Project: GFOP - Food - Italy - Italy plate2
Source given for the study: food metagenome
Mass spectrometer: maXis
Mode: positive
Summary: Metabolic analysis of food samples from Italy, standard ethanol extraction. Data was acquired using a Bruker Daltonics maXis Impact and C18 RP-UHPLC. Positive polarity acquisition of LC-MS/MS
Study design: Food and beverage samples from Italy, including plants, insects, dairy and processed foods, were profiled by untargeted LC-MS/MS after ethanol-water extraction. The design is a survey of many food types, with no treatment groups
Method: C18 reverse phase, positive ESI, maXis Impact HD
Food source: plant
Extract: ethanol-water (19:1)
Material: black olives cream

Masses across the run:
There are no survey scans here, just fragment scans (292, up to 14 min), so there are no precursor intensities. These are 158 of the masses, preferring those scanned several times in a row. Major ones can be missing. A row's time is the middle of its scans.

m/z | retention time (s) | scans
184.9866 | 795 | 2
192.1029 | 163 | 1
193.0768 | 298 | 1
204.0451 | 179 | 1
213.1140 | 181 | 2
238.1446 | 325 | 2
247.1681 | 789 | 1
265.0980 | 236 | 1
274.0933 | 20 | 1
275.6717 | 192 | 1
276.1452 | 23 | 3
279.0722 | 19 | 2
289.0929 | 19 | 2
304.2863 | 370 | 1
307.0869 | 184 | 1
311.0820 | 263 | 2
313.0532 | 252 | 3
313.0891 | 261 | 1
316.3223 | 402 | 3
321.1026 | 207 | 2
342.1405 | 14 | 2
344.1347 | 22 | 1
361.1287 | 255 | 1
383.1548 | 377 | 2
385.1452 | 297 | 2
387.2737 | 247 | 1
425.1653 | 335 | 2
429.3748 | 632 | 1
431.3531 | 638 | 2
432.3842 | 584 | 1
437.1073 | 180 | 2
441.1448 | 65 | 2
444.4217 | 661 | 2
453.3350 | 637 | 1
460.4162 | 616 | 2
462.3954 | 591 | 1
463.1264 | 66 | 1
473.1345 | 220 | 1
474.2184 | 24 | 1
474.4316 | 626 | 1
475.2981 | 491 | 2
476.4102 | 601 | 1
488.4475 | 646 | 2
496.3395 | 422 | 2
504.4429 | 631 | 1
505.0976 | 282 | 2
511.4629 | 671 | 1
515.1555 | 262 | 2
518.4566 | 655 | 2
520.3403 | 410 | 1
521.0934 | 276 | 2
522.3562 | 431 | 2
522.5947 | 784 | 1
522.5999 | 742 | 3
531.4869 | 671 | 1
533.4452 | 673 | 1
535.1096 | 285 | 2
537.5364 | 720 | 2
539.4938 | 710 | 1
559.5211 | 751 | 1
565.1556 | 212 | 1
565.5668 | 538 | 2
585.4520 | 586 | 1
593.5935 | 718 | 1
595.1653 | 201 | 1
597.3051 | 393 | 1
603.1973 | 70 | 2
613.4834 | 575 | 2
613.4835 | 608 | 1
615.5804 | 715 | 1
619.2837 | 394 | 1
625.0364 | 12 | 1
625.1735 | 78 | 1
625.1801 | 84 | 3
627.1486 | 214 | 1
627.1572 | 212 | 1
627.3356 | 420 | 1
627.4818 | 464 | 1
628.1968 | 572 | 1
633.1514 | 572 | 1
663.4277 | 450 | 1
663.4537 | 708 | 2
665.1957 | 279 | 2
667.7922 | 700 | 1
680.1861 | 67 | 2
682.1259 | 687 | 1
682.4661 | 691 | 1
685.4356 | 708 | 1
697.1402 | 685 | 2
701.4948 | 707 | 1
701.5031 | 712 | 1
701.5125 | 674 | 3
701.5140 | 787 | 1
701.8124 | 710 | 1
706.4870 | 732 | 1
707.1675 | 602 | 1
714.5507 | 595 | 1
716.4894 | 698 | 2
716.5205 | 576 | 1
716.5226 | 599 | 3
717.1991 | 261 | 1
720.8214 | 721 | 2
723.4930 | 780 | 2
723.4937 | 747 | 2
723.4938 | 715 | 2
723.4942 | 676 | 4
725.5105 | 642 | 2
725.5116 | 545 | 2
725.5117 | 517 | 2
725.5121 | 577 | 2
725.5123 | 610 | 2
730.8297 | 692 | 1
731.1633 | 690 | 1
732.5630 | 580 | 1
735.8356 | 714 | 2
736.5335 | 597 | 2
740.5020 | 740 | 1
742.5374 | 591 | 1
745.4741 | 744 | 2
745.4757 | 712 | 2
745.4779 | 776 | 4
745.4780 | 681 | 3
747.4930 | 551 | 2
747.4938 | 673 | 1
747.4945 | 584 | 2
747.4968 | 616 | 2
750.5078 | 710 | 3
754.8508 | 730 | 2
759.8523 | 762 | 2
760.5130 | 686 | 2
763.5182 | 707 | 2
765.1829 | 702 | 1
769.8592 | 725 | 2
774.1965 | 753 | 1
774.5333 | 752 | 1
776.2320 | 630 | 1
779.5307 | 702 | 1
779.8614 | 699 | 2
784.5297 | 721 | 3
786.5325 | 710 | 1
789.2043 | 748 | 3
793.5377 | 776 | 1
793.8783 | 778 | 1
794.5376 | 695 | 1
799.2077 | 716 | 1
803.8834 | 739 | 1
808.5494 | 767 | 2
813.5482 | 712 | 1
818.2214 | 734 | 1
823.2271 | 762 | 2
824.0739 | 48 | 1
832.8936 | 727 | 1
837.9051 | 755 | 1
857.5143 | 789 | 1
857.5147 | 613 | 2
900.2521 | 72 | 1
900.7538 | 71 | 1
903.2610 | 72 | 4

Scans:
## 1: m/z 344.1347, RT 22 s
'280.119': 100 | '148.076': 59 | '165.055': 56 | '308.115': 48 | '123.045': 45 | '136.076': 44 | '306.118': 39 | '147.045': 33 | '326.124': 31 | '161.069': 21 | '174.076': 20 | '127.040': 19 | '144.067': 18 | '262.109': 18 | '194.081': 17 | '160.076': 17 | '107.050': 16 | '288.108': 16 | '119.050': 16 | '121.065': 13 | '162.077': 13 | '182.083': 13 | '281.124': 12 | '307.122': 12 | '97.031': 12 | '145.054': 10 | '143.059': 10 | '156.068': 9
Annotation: Likely N-Fructosyl tyrosine, O=C(O)C(Cc1ccc(O)cc1)NCC1(O)OC(CO)C(O)C1O or a close isomer (C15H21NO8, [M+H]+). Estimated probability 0.79. Class: Carboxylic acids and derivatives.
Chance of each structure for C15H21NO8 [M+H]+:
0.16 N-(1-deoxy-fructopyranos-1-yl)-tyrosine betaine, O=C(O)C(Cc1ccc(O)cc1)NCC1(O)OCC(O)C(O)C1O
0.16 N-Fructosyl tyrosine, O=C(O)C(Cc1ccc(O)cc1)NCC1(O)OC(CO)C(O)C1O
0.04 O=C(O)C(Cc1ccc(O)cc1)NCC(=O)C(O)C(O)C(O)CO
0.64 none of these
Assigned peaks:
326.124 C15H20NO7+ (H2O lost)
308.115 C15H18NO6+ (2 H2O lost)
306.118 C12H20NO8+ (C3H2 lost)
288.108 C12H18NO7+ (C3H4O lost)
280.119 C14H18NO5+ (CH2O2 + H2O lost)
262.109 C14H16NO4+
182.083 C9H12NO3+
174.076 C7H12NO4+
165.055 C9H9O3+
162.077 C6H12NO4+
160.076 C10H10NO+
156.068 C7H10NO3+
148.076 C9H10NO+
147.045 C9H7O2+
144.067 C6H10NO3+
136.076 C8H10NO+
127.040 C6H7O3+
123.045 C7H7O2+
121.065 C8H9O+
119.050 C8H7O+
107.050 C7H7O+

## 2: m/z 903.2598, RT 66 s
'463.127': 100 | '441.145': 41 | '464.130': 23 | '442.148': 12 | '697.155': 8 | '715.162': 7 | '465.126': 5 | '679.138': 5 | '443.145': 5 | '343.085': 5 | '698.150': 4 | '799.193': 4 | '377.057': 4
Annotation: Tentatively Cc1cc(C)nc(NS(=O)(=O)c2ccc(NC3OC(CO)C(O)C(O)C3O)cc2)n1 (C18H24N4O7S, [2M+Na]+). This ion alone may not settle the call. Estimated probability 0.60.

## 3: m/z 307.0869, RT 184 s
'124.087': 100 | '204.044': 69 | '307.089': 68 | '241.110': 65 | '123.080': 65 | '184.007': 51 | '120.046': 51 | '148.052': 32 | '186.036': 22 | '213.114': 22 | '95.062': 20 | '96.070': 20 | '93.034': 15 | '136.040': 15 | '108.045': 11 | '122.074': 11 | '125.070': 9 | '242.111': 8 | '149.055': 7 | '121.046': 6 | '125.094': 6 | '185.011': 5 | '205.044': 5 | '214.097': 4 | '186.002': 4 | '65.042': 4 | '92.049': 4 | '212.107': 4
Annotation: Likely Cc1cc(C)nc(NS(=O)(=O)c2ccc(NC=O)cc2)n1 (C13H14N4O3S, [M+H]+). Estimated probability 0.72. Class: Benzene and substituted derivatives.
Chance of each structure for C13H14N4O3S [M+H]+:
0.72 Cc1cc(C)nc(NS(=O)(=O)c2ccc(NC=O)cc2)n1
0.28 none of these
Assigned peaks:
307.089 precursor
241.110 C13H13N4O+ (H2O2S lost)
213.114 C12H13N4+ (CH2O3S lost)
205.044 C10H9N2OS+
204.044 C6H10N3O3S+
184.007 C7H6NO3S+
148.052 C7H6N3O+
136.040 C7H6NO2+
124.087 C6H10N3+
120.046 C7H6NO+
108.045 C6H6NO+
95.062 C5H7N2+
93.034 C6H5O+

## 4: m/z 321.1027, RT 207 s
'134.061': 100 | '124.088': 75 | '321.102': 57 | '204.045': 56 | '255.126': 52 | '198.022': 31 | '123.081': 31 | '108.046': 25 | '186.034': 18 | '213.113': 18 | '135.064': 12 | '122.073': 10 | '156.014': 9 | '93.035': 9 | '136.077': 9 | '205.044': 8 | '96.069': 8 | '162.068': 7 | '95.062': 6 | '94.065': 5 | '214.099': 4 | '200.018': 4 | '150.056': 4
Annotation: Level 2: N4-Acetylsulfamethazine | C14H16N4O3S | [M+H]+ | CC(=O)Nc1ccc(S(=O)(=O)Nc2nc(C)cc(C)n2)cc1. Class: Benzene and substituted derivatives.
Assigned peaks:
321.102 precursor
255.126 C14H15N4O+ (H2O2S lost)
214.099 C12H12N3O+
213.113 C12H13N4+
204.045 C6H10N3O3S+
198.022 C6H6N4O2S+•
186.034 C6H8N3O2S+
162.068 C8H8N3O+
150.056 C8H8NO2+
136.077 C8H10NO+
134.061 C8H8NO+
124.088 C6H10N3+
123.081 C8H11O+
122.073 C6H8N3+
108.046 C6H6NO+
95.062 C5H7N2+
94.065 C6H8N+
93.035 C6H5O+

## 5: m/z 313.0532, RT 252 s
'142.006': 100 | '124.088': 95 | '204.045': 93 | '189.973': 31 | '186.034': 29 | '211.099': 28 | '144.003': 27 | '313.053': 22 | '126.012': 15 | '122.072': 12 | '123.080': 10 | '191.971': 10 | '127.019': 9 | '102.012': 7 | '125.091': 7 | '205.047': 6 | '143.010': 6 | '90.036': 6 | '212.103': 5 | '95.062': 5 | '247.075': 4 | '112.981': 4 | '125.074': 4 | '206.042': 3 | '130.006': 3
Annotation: Tentatively Cc1cc(C)nc(NS(=O)(=O)c2ccc(N)c(Cl)c2)n1 (C12H13ClN4O2S, [M+H]+). Estimated probability 0.65. Class: Benzene and substituted derivatives.
Chance of each structure for C12H13ClN4O2S [M+H]+:
0.65 Cc1cc(C)nc(NS(=O)(=O)c2ccc(N)c(Cl)c2)n1
0.05 Cc1cc(C)nc(NS(=O)(=O)c2ccc(N)cc2Cl)n1
0.30 none of these
Assigned peaks:
313.053 precursor
247.075 C12H12ClN4+ (H2O2S lost)
211.099 C12H11N4+
204.045 C11H9ClN2+•
189.973 C6H5ClNO2S+
142.006 C6H5ClNO+
124.088 C6H10N3+
123.080 C6H9N3+•
122.072 C6H8N3+
95.062 C5H7N2+
90.036 C6H4N+

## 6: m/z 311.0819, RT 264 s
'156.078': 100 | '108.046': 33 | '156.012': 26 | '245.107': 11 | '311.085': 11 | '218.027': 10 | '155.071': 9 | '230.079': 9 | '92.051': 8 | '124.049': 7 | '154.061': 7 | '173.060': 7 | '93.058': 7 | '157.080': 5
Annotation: Sulfadimethoxine, C12H14N4O4S, [M+H]+, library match (level 2). SMILES COc1cc(NS(=O)(=O)c2ccc(N)cc2)nc(OC)n1 The spectrum does not separate it from Sulfadoxine (COc1ncnc(NS(=O)(=O)c2ccc(N)cc2)c1OC).
Assigned peaks:
311.085 precursor
156.078 C6H10N3O2+
156.012 C6H6NO2S+
155.071 C8H11O3+
108.046 C6H6NO+
92.051 C6H6N+

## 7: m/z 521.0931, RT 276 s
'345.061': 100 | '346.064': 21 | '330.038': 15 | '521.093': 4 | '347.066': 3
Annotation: Tentatively COc1c(-c2ccc(OC3OC(C(=O)O)C(O)C(O)C3O)c(O)c2)oc2cc3c(c(O)c2c1=O)OCO3 or a related isomer (C23H20O14, [M+H]+). Estimated probability 0.51. Class: Flavonoids.
Chance of each structure for C23H20O14 [M+H]+:
0.24 COc1c(-c2ccc(OC3OC(C(=O)O)C(O)C(O)C3O)c(O)c2)oc2cc3c(c(O)c2c1=O)OCO3
0.76 none of these
Assigned peaks:
521.093 precursor
345.061 C17H13O8+
330.038 C16H10O8+•

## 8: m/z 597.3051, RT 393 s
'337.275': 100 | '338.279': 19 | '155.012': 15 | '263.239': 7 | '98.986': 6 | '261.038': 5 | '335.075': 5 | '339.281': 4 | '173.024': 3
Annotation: A weak lead: LPI 18:2, C27H49O12P, [M+H]+. Estimated probability 0.67.
Assigned peaks:
337.275 C21H37O3+
335.075 C9H20O11P+
263.239 C18H31O+
261.038 C6H14O9P+
155.012 C3H8O5P+
98.986 H4O4P+

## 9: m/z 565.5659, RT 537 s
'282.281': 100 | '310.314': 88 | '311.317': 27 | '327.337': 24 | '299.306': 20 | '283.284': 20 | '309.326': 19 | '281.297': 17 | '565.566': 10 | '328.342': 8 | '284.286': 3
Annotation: Likely N-[2-(hexadecanoylamino)ethyl]octadecanamide, CCCCCCCCCCCCCCCCCC(=O)NCCNC(=O)CCCCCCCCCCCCCCC or a close isomer (C36H72N2O2, [M+H]+). Estimated probability 0.73. Class: Fatty Acyls.
Assigned peaks:
565.566 precursor
327.337 C20H43N2O+
310.314 C20H40NO+
309.326 C20H41N2+
299.306 C18H39N2O+
282.281 C18H36NO+
281.297 C18H37N2+

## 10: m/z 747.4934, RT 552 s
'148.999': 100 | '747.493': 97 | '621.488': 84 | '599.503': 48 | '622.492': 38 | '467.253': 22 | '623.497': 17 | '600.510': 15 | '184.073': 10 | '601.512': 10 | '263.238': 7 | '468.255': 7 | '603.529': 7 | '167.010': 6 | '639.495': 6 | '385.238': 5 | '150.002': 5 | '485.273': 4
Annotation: Tentatively CCCCCC=CCC=CCCCCCCCC(=O)OCC(COP(=O)(O)OCC)OC(=O)CCCCCCCC=CCC=CCCCCC or a related isomer (C41H73O8P, [M+Na]+). Estimated probability 0.52. Class: Glycerophospholipids.
Assigned peaks:
747.493 precursor
639.495 C39H69NaO3P+
485.273 C25H42O7P+
467.253 C23H41NaO6P+
148.999 C2H7NaO4P+

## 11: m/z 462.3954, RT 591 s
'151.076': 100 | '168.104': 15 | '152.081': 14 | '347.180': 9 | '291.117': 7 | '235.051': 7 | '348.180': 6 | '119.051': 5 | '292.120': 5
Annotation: Tentatively CCCCCCCCCCCCCCCCCCCC(=O)NCCc1ccc(O)c(OC)c1 or a related isomer (C29H51NO3, [M+H]+). The candidate was generated in silico. Estimated probability 0.54. Class: Phenols.
Assigned peaks:
168.104 C9H14NO2+
151.076 C9H11O2+
119.051 C8H7O+

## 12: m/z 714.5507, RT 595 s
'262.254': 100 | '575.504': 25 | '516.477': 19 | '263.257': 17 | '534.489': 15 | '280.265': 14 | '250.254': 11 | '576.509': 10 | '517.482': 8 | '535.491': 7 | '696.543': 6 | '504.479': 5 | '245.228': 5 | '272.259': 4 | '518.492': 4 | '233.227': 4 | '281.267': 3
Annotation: A weak lead: HexCer 34:2;O3, C40H75NO9, [M+H]+. Estimated probability 0.54.
Assigned peaks:
696.543 C40H74NO8+ (H2O lost)
575.504 C37H67O4+
534.489 C34H64NO3+
504.479 C33H62NO2+
280.265 C18H34NO+
272.259 C16H34NO2+
262.254 C18H32N+
250.254 C17H32N+
245.228 C18H29+

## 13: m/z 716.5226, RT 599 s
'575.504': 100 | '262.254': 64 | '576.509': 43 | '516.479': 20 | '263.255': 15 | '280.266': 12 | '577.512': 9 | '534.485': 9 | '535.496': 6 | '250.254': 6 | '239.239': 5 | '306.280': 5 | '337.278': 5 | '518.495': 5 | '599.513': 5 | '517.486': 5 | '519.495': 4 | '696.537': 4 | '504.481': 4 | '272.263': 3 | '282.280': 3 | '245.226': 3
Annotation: [M+H]+ of PE 34:2, C39H74NO8P (rule-based lipid annotation). Sum composition; the individual chains are not resolved.
Assigned peaks:
575.504 C37H67O4+
518.495 C34H64NO2+
517.486 C31H65O5+
516.479 C34H62NO2+
306.280 C20H36NO+
280.266 C18H34NO+
262.254 C18H32N+
250.254 C17H32N+
239.239 C16H31O+

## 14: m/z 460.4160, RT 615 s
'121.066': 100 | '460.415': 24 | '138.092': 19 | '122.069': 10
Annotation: Likely N-Docosanoyltyramine, CCCCCCCCCCCCCCCCCCCCCC(=O)NCCc1ccc(O)cc1 or a close isomer (C30H53NO2, [M+H]+). Estimated probability 0.83. Class: Phenols.
Chance of each structure for C30H53NO2 [M+H]+:
0.50 N-Docosanoyltyramine, CCCCCCCCCCCCCCCCCCCCCC(=O)NCCc1ccc(O)cc1
0.50 none of these
Assigned peaks:
460.415 precursor
138.092 C8H12NO+
121.066 C8H9O+

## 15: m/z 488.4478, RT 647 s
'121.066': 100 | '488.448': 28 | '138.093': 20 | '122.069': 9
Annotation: Neutral formula C32H57NO2 ([M+H]+); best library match N-Tetracosanoyltyramine, SMILES CCCCCCCCCCCCCCCCCCCCCCCC(=O)NCCc1ccc(O)cc1. The spectrum does not place double bonds or branches.
Assigned peaks:
488.448 precursor
138.093 C8H12NO+
121.066 C8H9O+

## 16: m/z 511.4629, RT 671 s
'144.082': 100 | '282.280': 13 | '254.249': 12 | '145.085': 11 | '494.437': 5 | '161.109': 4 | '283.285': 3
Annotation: tryptamine-C24:0, C34H58N2O, [M+H]+, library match (level 2). SMILES CCCCCCCCCCCCCCCCCCCCCCCC(=O)NCCc1c[nH]c2ccccc12 Chain isomers are possible. (Organoheterocyclic compounds > Indoles and derivatives).
Assigned peaks:
494.437 C34H56NO+ (NH3 lost)
161.109 C10H13N2+
144.082 C10H10N+

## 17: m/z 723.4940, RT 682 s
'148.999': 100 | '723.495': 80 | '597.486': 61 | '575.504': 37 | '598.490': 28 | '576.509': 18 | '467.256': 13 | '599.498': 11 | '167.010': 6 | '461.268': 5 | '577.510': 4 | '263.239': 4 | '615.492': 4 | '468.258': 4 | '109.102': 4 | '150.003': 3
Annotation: Tentatively CCCCCC=CCC=CCCCCCCCC(=O)OCC(COP(=O)(O)OCC)OC(=O)CCCCCCCCCCCCCCC or a related isomer (C39H73O8P, [M+Na]+). Estimated probability 0.53. Class: Glycerophospholipids.
Assigned peaks:
723.495 precursor
467.256 C23H41NaO6P+
263.239 C18H31O+
167.010 C2H9NaO5P+
148.999 C2H7NaO4P+

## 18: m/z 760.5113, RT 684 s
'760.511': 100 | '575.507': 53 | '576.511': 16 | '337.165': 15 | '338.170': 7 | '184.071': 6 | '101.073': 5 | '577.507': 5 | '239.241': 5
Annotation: [M+H]+ of PS 34:2, C40H74NO10P (rule-based lipid annotation). Only the total of carbons and double bonds is known.
Assigned peaks:
760.511 precursor
577.507 C33H69O7+
575.507 C37H67O4+
337.165 C18H25O6+

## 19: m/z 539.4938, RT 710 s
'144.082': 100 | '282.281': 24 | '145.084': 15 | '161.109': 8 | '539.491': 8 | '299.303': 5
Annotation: Tentatively N-Cerotoyltryptamine, CCCCCCCCCCCCCCCCCCCCCCCCCC(=O)NCCc1c[nH]c2ccccc12 or a related isomer (C36H62N2O, [M+H]+). Estimated probability 0.55. Class: Indoles and derivatives.
Assigned peaks:
539.491 precursor
282.281 C18H36NO+
161.109 C10H13N2+
144.082 C10H10N+

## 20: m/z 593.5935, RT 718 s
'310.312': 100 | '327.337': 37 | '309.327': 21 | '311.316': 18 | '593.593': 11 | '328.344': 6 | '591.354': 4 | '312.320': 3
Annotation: Likely CCCCCCCCCCCCCCCCCC(=O)NCCNC(=O)CCCCCCCCCCCCCCCCC or a close isomer (C38H76N2O2, [M+H]+). Estimated probability 0.75. Class: Fatty Acyls.
Assigned peaks:
327.337 C20H43N2O+
310.312 C20H40NO+
309.327 C20H41N2+

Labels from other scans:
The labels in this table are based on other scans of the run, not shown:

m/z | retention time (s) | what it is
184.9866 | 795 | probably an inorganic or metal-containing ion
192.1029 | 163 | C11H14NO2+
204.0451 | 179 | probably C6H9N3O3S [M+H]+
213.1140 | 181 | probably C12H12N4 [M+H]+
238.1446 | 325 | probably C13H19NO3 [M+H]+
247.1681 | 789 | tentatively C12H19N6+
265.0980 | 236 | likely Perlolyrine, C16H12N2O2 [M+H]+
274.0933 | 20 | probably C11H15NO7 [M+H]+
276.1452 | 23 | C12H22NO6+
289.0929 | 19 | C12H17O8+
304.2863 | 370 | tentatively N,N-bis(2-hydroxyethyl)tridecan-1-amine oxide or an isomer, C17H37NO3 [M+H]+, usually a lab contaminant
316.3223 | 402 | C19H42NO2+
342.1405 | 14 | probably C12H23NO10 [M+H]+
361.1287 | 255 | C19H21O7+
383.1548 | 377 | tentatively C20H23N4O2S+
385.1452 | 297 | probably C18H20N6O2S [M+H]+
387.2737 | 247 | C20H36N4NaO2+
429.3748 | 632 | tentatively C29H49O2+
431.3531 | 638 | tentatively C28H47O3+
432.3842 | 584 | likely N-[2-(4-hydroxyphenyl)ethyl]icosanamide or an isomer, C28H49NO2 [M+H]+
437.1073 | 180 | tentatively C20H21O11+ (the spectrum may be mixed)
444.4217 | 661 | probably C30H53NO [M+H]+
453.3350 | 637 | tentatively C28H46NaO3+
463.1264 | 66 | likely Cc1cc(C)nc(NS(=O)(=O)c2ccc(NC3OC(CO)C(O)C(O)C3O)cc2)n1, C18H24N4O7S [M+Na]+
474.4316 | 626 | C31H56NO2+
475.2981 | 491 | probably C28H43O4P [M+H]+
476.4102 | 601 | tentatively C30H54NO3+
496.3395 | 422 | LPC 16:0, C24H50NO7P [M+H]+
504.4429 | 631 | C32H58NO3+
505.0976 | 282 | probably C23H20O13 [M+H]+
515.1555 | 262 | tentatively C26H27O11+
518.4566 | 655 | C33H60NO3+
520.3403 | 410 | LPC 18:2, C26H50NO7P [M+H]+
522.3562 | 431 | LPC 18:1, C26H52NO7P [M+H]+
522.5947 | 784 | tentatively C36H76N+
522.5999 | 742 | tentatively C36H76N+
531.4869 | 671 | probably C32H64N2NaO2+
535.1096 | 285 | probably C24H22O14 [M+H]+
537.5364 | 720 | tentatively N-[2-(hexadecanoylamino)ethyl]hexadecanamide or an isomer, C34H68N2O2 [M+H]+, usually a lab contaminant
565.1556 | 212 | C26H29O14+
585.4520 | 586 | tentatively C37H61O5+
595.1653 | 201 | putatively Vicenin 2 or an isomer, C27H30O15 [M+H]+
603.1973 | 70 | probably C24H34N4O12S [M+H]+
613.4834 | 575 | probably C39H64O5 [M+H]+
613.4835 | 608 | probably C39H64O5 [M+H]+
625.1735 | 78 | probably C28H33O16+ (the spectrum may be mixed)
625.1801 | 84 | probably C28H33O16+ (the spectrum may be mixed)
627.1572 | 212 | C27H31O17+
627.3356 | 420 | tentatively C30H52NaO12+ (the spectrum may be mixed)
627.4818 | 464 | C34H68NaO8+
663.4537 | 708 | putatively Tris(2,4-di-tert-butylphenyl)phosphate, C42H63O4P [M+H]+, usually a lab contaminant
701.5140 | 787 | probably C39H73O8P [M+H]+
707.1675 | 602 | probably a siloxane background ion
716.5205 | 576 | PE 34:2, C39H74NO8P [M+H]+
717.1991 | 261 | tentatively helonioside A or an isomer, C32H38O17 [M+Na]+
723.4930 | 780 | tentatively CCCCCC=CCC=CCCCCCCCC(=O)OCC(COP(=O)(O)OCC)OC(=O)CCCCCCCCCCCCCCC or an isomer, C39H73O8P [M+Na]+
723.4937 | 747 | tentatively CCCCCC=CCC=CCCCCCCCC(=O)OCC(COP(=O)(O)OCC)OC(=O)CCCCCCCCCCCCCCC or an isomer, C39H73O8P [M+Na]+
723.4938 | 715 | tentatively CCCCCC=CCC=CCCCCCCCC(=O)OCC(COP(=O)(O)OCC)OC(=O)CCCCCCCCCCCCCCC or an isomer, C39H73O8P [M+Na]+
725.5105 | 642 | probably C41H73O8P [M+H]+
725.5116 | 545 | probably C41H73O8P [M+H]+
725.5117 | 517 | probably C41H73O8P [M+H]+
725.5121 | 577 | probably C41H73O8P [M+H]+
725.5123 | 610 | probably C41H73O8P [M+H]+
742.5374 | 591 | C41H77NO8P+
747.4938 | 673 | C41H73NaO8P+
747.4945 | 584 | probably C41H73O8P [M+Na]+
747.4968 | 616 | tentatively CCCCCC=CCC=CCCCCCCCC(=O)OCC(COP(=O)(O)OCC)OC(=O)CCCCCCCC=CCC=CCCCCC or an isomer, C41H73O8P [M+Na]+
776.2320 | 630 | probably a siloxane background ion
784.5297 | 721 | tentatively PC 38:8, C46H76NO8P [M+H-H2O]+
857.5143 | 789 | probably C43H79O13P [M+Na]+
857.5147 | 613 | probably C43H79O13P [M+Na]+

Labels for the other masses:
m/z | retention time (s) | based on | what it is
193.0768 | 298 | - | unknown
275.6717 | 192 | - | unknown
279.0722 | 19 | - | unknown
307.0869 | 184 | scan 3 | likely Cc1cc(C)nc(NS(=O)(=O)c2ccc(NC=O)cc2)n1, C13H14N4O3S [M+H]+
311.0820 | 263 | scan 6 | putatively Sulfadimethoxine or an isomer, C12H14N4O4S [M+H]+, often an added standard
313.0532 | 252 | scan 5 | tentatively Cc1cc(C)nc(NS(=O)(=O)c2ccc(N)c(Cl)c2)n1, C12H13ClN4O2S [M+H]+, often an added standard
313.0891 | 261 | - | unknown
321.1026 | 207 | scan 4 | putatively N4-Acetylsulfamethazine, C14H16N4O3S [M+H]+
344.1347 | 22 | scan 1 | likely N-Fructosyl tyrosine or an isomer, C15H21NO8 [M+H]+
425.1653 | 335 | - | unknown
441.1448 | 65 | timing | probably [M+H]+ of the molecule that gives 463.1264 (C18H24N4O7S)
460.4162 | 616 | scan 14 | likely N-Docosanoyltyramine or an isomer, C30H53NO2 [M+H]+
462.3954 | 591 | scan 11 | tentatively CCCCCCCCCCCCCCCCCCCC(=O)NCCc1ccc(O)c(OC)c1 or an isomer, C29H51NO3 [M+H]+
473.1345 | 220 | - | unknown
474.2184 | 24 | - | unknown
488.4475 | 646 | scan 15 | putatively N-Tetracosanoyltyramine or an isomer, C32H57NO2 [M+H]+
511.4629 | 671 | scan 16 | putatively tryptamine-C24:0 or an isomer, C34H58N2O [M+H]+
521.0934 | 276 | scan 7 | tentatively COc1c(-c2ccc(OC3OC(C(=O)O)C(O)C(O)C3O)c(O)c2)oc2cc3c(c(O)c2c1=O)OCO3 or an isomer, C23H20O14 [M+H]+
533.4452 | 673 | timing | probably [M+Na]+ of the molecule that gives 511.4629 (putatively tryptamine-C24:0 or an isomer)
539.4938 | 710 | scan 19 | tentatively N-Cerotoyltryptamine or an isomer, C36H62N2O [M+H]+
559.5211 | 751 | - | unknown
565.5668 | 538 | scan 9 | likely N-[2-(hexadecanoylamino)ethyl]octadecanamide or an isomer, C36H72N2O2 [M+H]+, usually a lab contaminant
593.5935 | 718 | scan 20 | likely CCCCCCCCCCCCCCCCCC(=O)NCCNC(=O)CCCCCCCCCCCCCCCCC or an isomer, C38H76N2O2 [M+H]+, usually a lab contaminant
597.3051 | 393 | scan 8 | tentatively LPI 18:2, C27H49O12P [M+H]+
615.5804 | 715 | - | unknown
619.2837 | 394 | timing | probably [M+Na]+ of the molecule that gives 597.3051 (tentatively LPI 18:2)
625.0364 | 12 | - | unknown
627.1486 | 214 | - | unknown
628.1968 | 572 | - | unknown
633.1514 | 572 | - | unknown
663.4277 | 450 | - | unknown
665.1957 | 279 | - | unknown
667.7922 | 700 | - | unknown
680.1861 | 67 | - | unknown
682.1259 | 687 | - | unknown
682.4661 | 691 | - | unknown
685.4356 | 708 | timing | probably [M+Na]+ of the molecule that gives 663.4537 (putatively Tris(2,4-di-tert-butylphenyl)phosphate), usually a lab contaminant
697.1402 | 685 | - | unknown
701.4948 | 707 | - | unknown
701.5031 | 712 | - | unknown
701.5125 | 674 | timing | probably [M+H]+ of the molecule that gives 723.4942 (C39H73O8P)
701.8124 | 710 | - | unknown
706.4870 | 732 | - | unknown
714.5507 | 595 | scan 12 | tentatively HexCer 34:2;O3, C40H75NO9 [M+H]+
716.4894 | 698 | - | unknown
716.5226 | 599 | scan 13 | PE 34:2, C39H74NO8P [M+H]+
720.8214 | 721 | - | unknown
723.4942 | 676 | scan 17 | tentatively CCCCCC=CCC=CCCCCCCCC(=O)OCC(COP(=O)(O)OCC)OC(=O)CCCCCCCCCCCCCCC or an isomer, C39H73O8P [M+Na]+
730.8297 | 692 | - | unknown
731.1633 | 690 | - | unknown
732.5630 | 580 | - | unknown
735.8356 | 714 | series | likely an ethoxylated polymer, one of a series 44.026 Da apart in neutral mass
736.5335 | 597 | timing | probably [M+Na]+ of the molecule that gives 714.5507 (tentatively HexCer 34:2;O3)
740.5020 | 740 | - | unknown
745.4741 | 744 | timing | probably [M+2Na-H]+ of the molecule that gives 723.4937 (C39H73O8P)
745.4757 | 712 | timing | probably [M+2Na-H]+ of the molecule that gives 723.4938 (C39H73O8P)
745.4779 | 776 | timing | probably [M+2Na-H]+ of the molecule that gives 723.4930 (C39H73O8P)
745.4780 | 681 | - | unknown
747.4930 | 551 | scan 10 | tentatively CCCCCC=CCC=CCCCCCCCC(=O)OCC(COP(=O)(O)OCC)OC(=O)CCCCCCCC=CCC=CCCCCC or an isomer, C41H73O8P [M+Na]+
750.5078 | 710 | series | likely an ethoxylated polymer, one of a series 44.026 Da apart in neutral mass
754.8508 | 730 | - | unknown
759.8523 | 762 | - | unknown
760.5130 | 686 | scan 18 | PS 34:2, C40H74NO10P [M+H]+
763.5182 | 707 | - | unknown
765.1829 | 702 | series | likely an ethoxylated polymer, one of a series 44.026 Da apart in neutral mass
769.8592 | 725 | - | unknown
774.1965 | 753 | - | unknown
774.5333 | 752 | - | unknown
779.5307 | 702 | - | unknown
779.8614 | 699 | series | likely an ethoxylated polymer, one of a series 44.026 Da apart in neutral mass
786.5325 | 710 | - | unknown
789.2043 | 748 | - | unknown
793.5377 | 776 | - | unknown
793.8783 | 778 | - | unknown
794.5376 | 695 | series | likely an ethoxylated polymer, one of a series 44.026 Da apart in neutral mass
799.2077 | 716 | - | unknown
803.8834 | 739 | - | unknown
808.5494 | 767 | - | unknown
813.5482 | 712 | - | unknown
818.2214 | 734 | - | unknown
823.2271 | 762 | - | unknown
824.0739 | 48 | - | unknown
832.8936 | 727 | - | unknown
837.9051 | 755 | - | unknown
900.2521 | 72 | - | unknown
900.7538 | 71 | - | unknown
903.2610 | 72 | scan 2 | tentatively Cc1cc(C)nc(NS(=O)(=O)c2ccc(NC3OC(CO)C(O)C(O)C3O)cc2)n1, C18H24N4O7S [2M+Na]+

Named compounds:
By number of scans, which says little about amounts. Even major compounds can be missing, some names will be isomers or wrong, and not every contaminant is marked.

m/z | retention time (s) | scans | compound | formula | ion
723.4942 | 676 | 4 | tentatively CCCCCC=CCC=CCCCCCCCC(=O)OCC(COP(=O)(O)OCC)OC(=O)CCCCCCCCCCCCCCC or an isomer | C39H73O8P | [M+Na]+
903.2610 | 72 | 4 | tentatively Cc1cc(C)nc(NS(=O)(=O)c2ccc(NC3OC(CO)C(O)C(O)C3O)cc2)n1 | C18H24N4O7S | [2M+Na]+
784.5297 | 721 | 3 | tentatively PC 38:8 | C46H76NO8P | [M+H-H2O]+
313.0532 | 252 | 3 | tentatively Cc1cc(C)nc(NS(=O)(=O)c2ccc(N)c(Cl)c2)n1, often an added standard | C12H13ClN4O2S | [M+H]+
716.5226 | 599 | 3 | PE 34:2 | C39H74NO8P | [M+H]+
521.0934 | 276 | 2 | tentatively COc1c(-c2ccc(OC3OC(C(=O)O)C(O)C(O)C3O)c(O)c2)oc2cc3c(c(O)c2c1=O)OCO3 or an isomer | C23H20O14 | [M+H]+
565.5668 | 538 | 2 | likely N-[2-(hexadecanoylamino)ethyl]octadecanamide or an isomer, usually a lab contaminant | C36H72N2O2 | [M+H]+
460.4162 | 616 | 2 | likely N-Docosanoyltyramine or an isomer | C30H53NO2 | [M+H]+
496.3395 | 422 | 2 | LPC 16:0 | C24H50NO7P | [M+H]+
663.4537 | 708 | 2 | putatively Tris(2,4-di-tert-butylphenyl)phosphate, usually a lab contaminant | C42H63O4P | [M+H]+
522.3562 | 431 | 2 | LPC 18:1 | C26H52NO7P | [M+H]+
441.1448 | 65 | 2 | likely Cc1cc(C)nc(NS(=O)(=O)c2ccc(NC3OC(CO)C(O)C(O)C3O)cc2)n1 | C18H24N4O7S | probably [M+H]+
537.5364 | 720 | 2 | tentatively N-[2-(hexadecanoylamino)ethyl]hexadecanamide or an isomer, usually a lab contaminant | C34H68N2O2 | [M+H]+
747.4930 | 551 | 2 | tentatively CCCCCC=CCC=CCCCCCCCC(=O)OCC(COP(=O)(O)OCC)OC(=O)CCCCCCCC=CCC=CCCCCC or an isomer | C41H73O8P | [M+Na]+
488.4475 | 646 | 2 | putatively N-Tetracosanoyltyramine or an isomer | C32H57NO2 | [M+H]+
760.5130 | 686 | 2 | PS 34:2 | C40H74NO10P | [M+H]+
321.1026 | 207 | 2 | putatively N4-Acetylsulfamethazine | C14H16N4O3S | [M+H]+
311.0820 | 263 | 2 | putatively Sulfadimethoxine or an isomer, often an added standard | C12H14N4O4S | [M+H]+
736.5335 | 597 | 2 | tentatively HexCer 34:2;O3 | C40H75NO9 | probably [M+Na]+
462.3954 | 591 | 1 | tentatively CCCCCCCCCCCCCCCCCCCC(=O)NCCc1ccc(O)c(OC)c1 or an isomer | C29H51NO3 | [M+H]+
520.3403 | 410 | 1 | LPC 18:2 | C26H50NO7P | [M+H]+
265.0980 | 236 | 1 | likely Perlolyrine | C16H12N2O2 | [M+H]+
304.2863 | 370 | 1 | tentatively N,N-bis(2-hydroxyethyl)tridecan-1-amine oxide or an isomer, usually a lab contaminant | C17H37NO3 | [M+H]+
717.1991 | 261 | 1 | tentatively helonioside A or an isomer | C32H38O17 | [M+Na]+
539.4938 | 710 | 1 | tentatively N-Cerotoyltryptamine or an isomer | C36H62N2O | [M+H]+
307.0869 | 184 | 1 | likely Cc1cc(C)nc(NS(=O)(=O)c2ccc(NC=O)cc2)n1 | C13H14N4O3S | [M+H]+
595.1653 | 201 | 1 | putatively Vicenin 2 or an isomer | C27H30O15 | [M+H]+
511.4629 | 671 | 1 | putatively tryptamine-C24:0 or an isomer | C34H58N2O | [M+H]+
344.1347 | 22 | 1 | likely N-Fructosyl tyrosine or an isomer | C15H21NO8 | [M+H]+
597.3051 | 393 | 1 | tentatively LPI 18:2 | C27H49O12P | [M+H]+
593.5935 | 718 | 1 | likely CCCCCCCCCCCCCCCCCC(=O)NCCNC(=O)CCCCCCCCCCCCCCCCC or an isomer, usually a lab contaminant | C38H76N2O2 | [M+H]+
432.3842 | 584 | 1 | likely N-[2-(4-hydroxyphenyl)ethyl]icosanamide or an isomer | C28H49NO2 | [M+H]+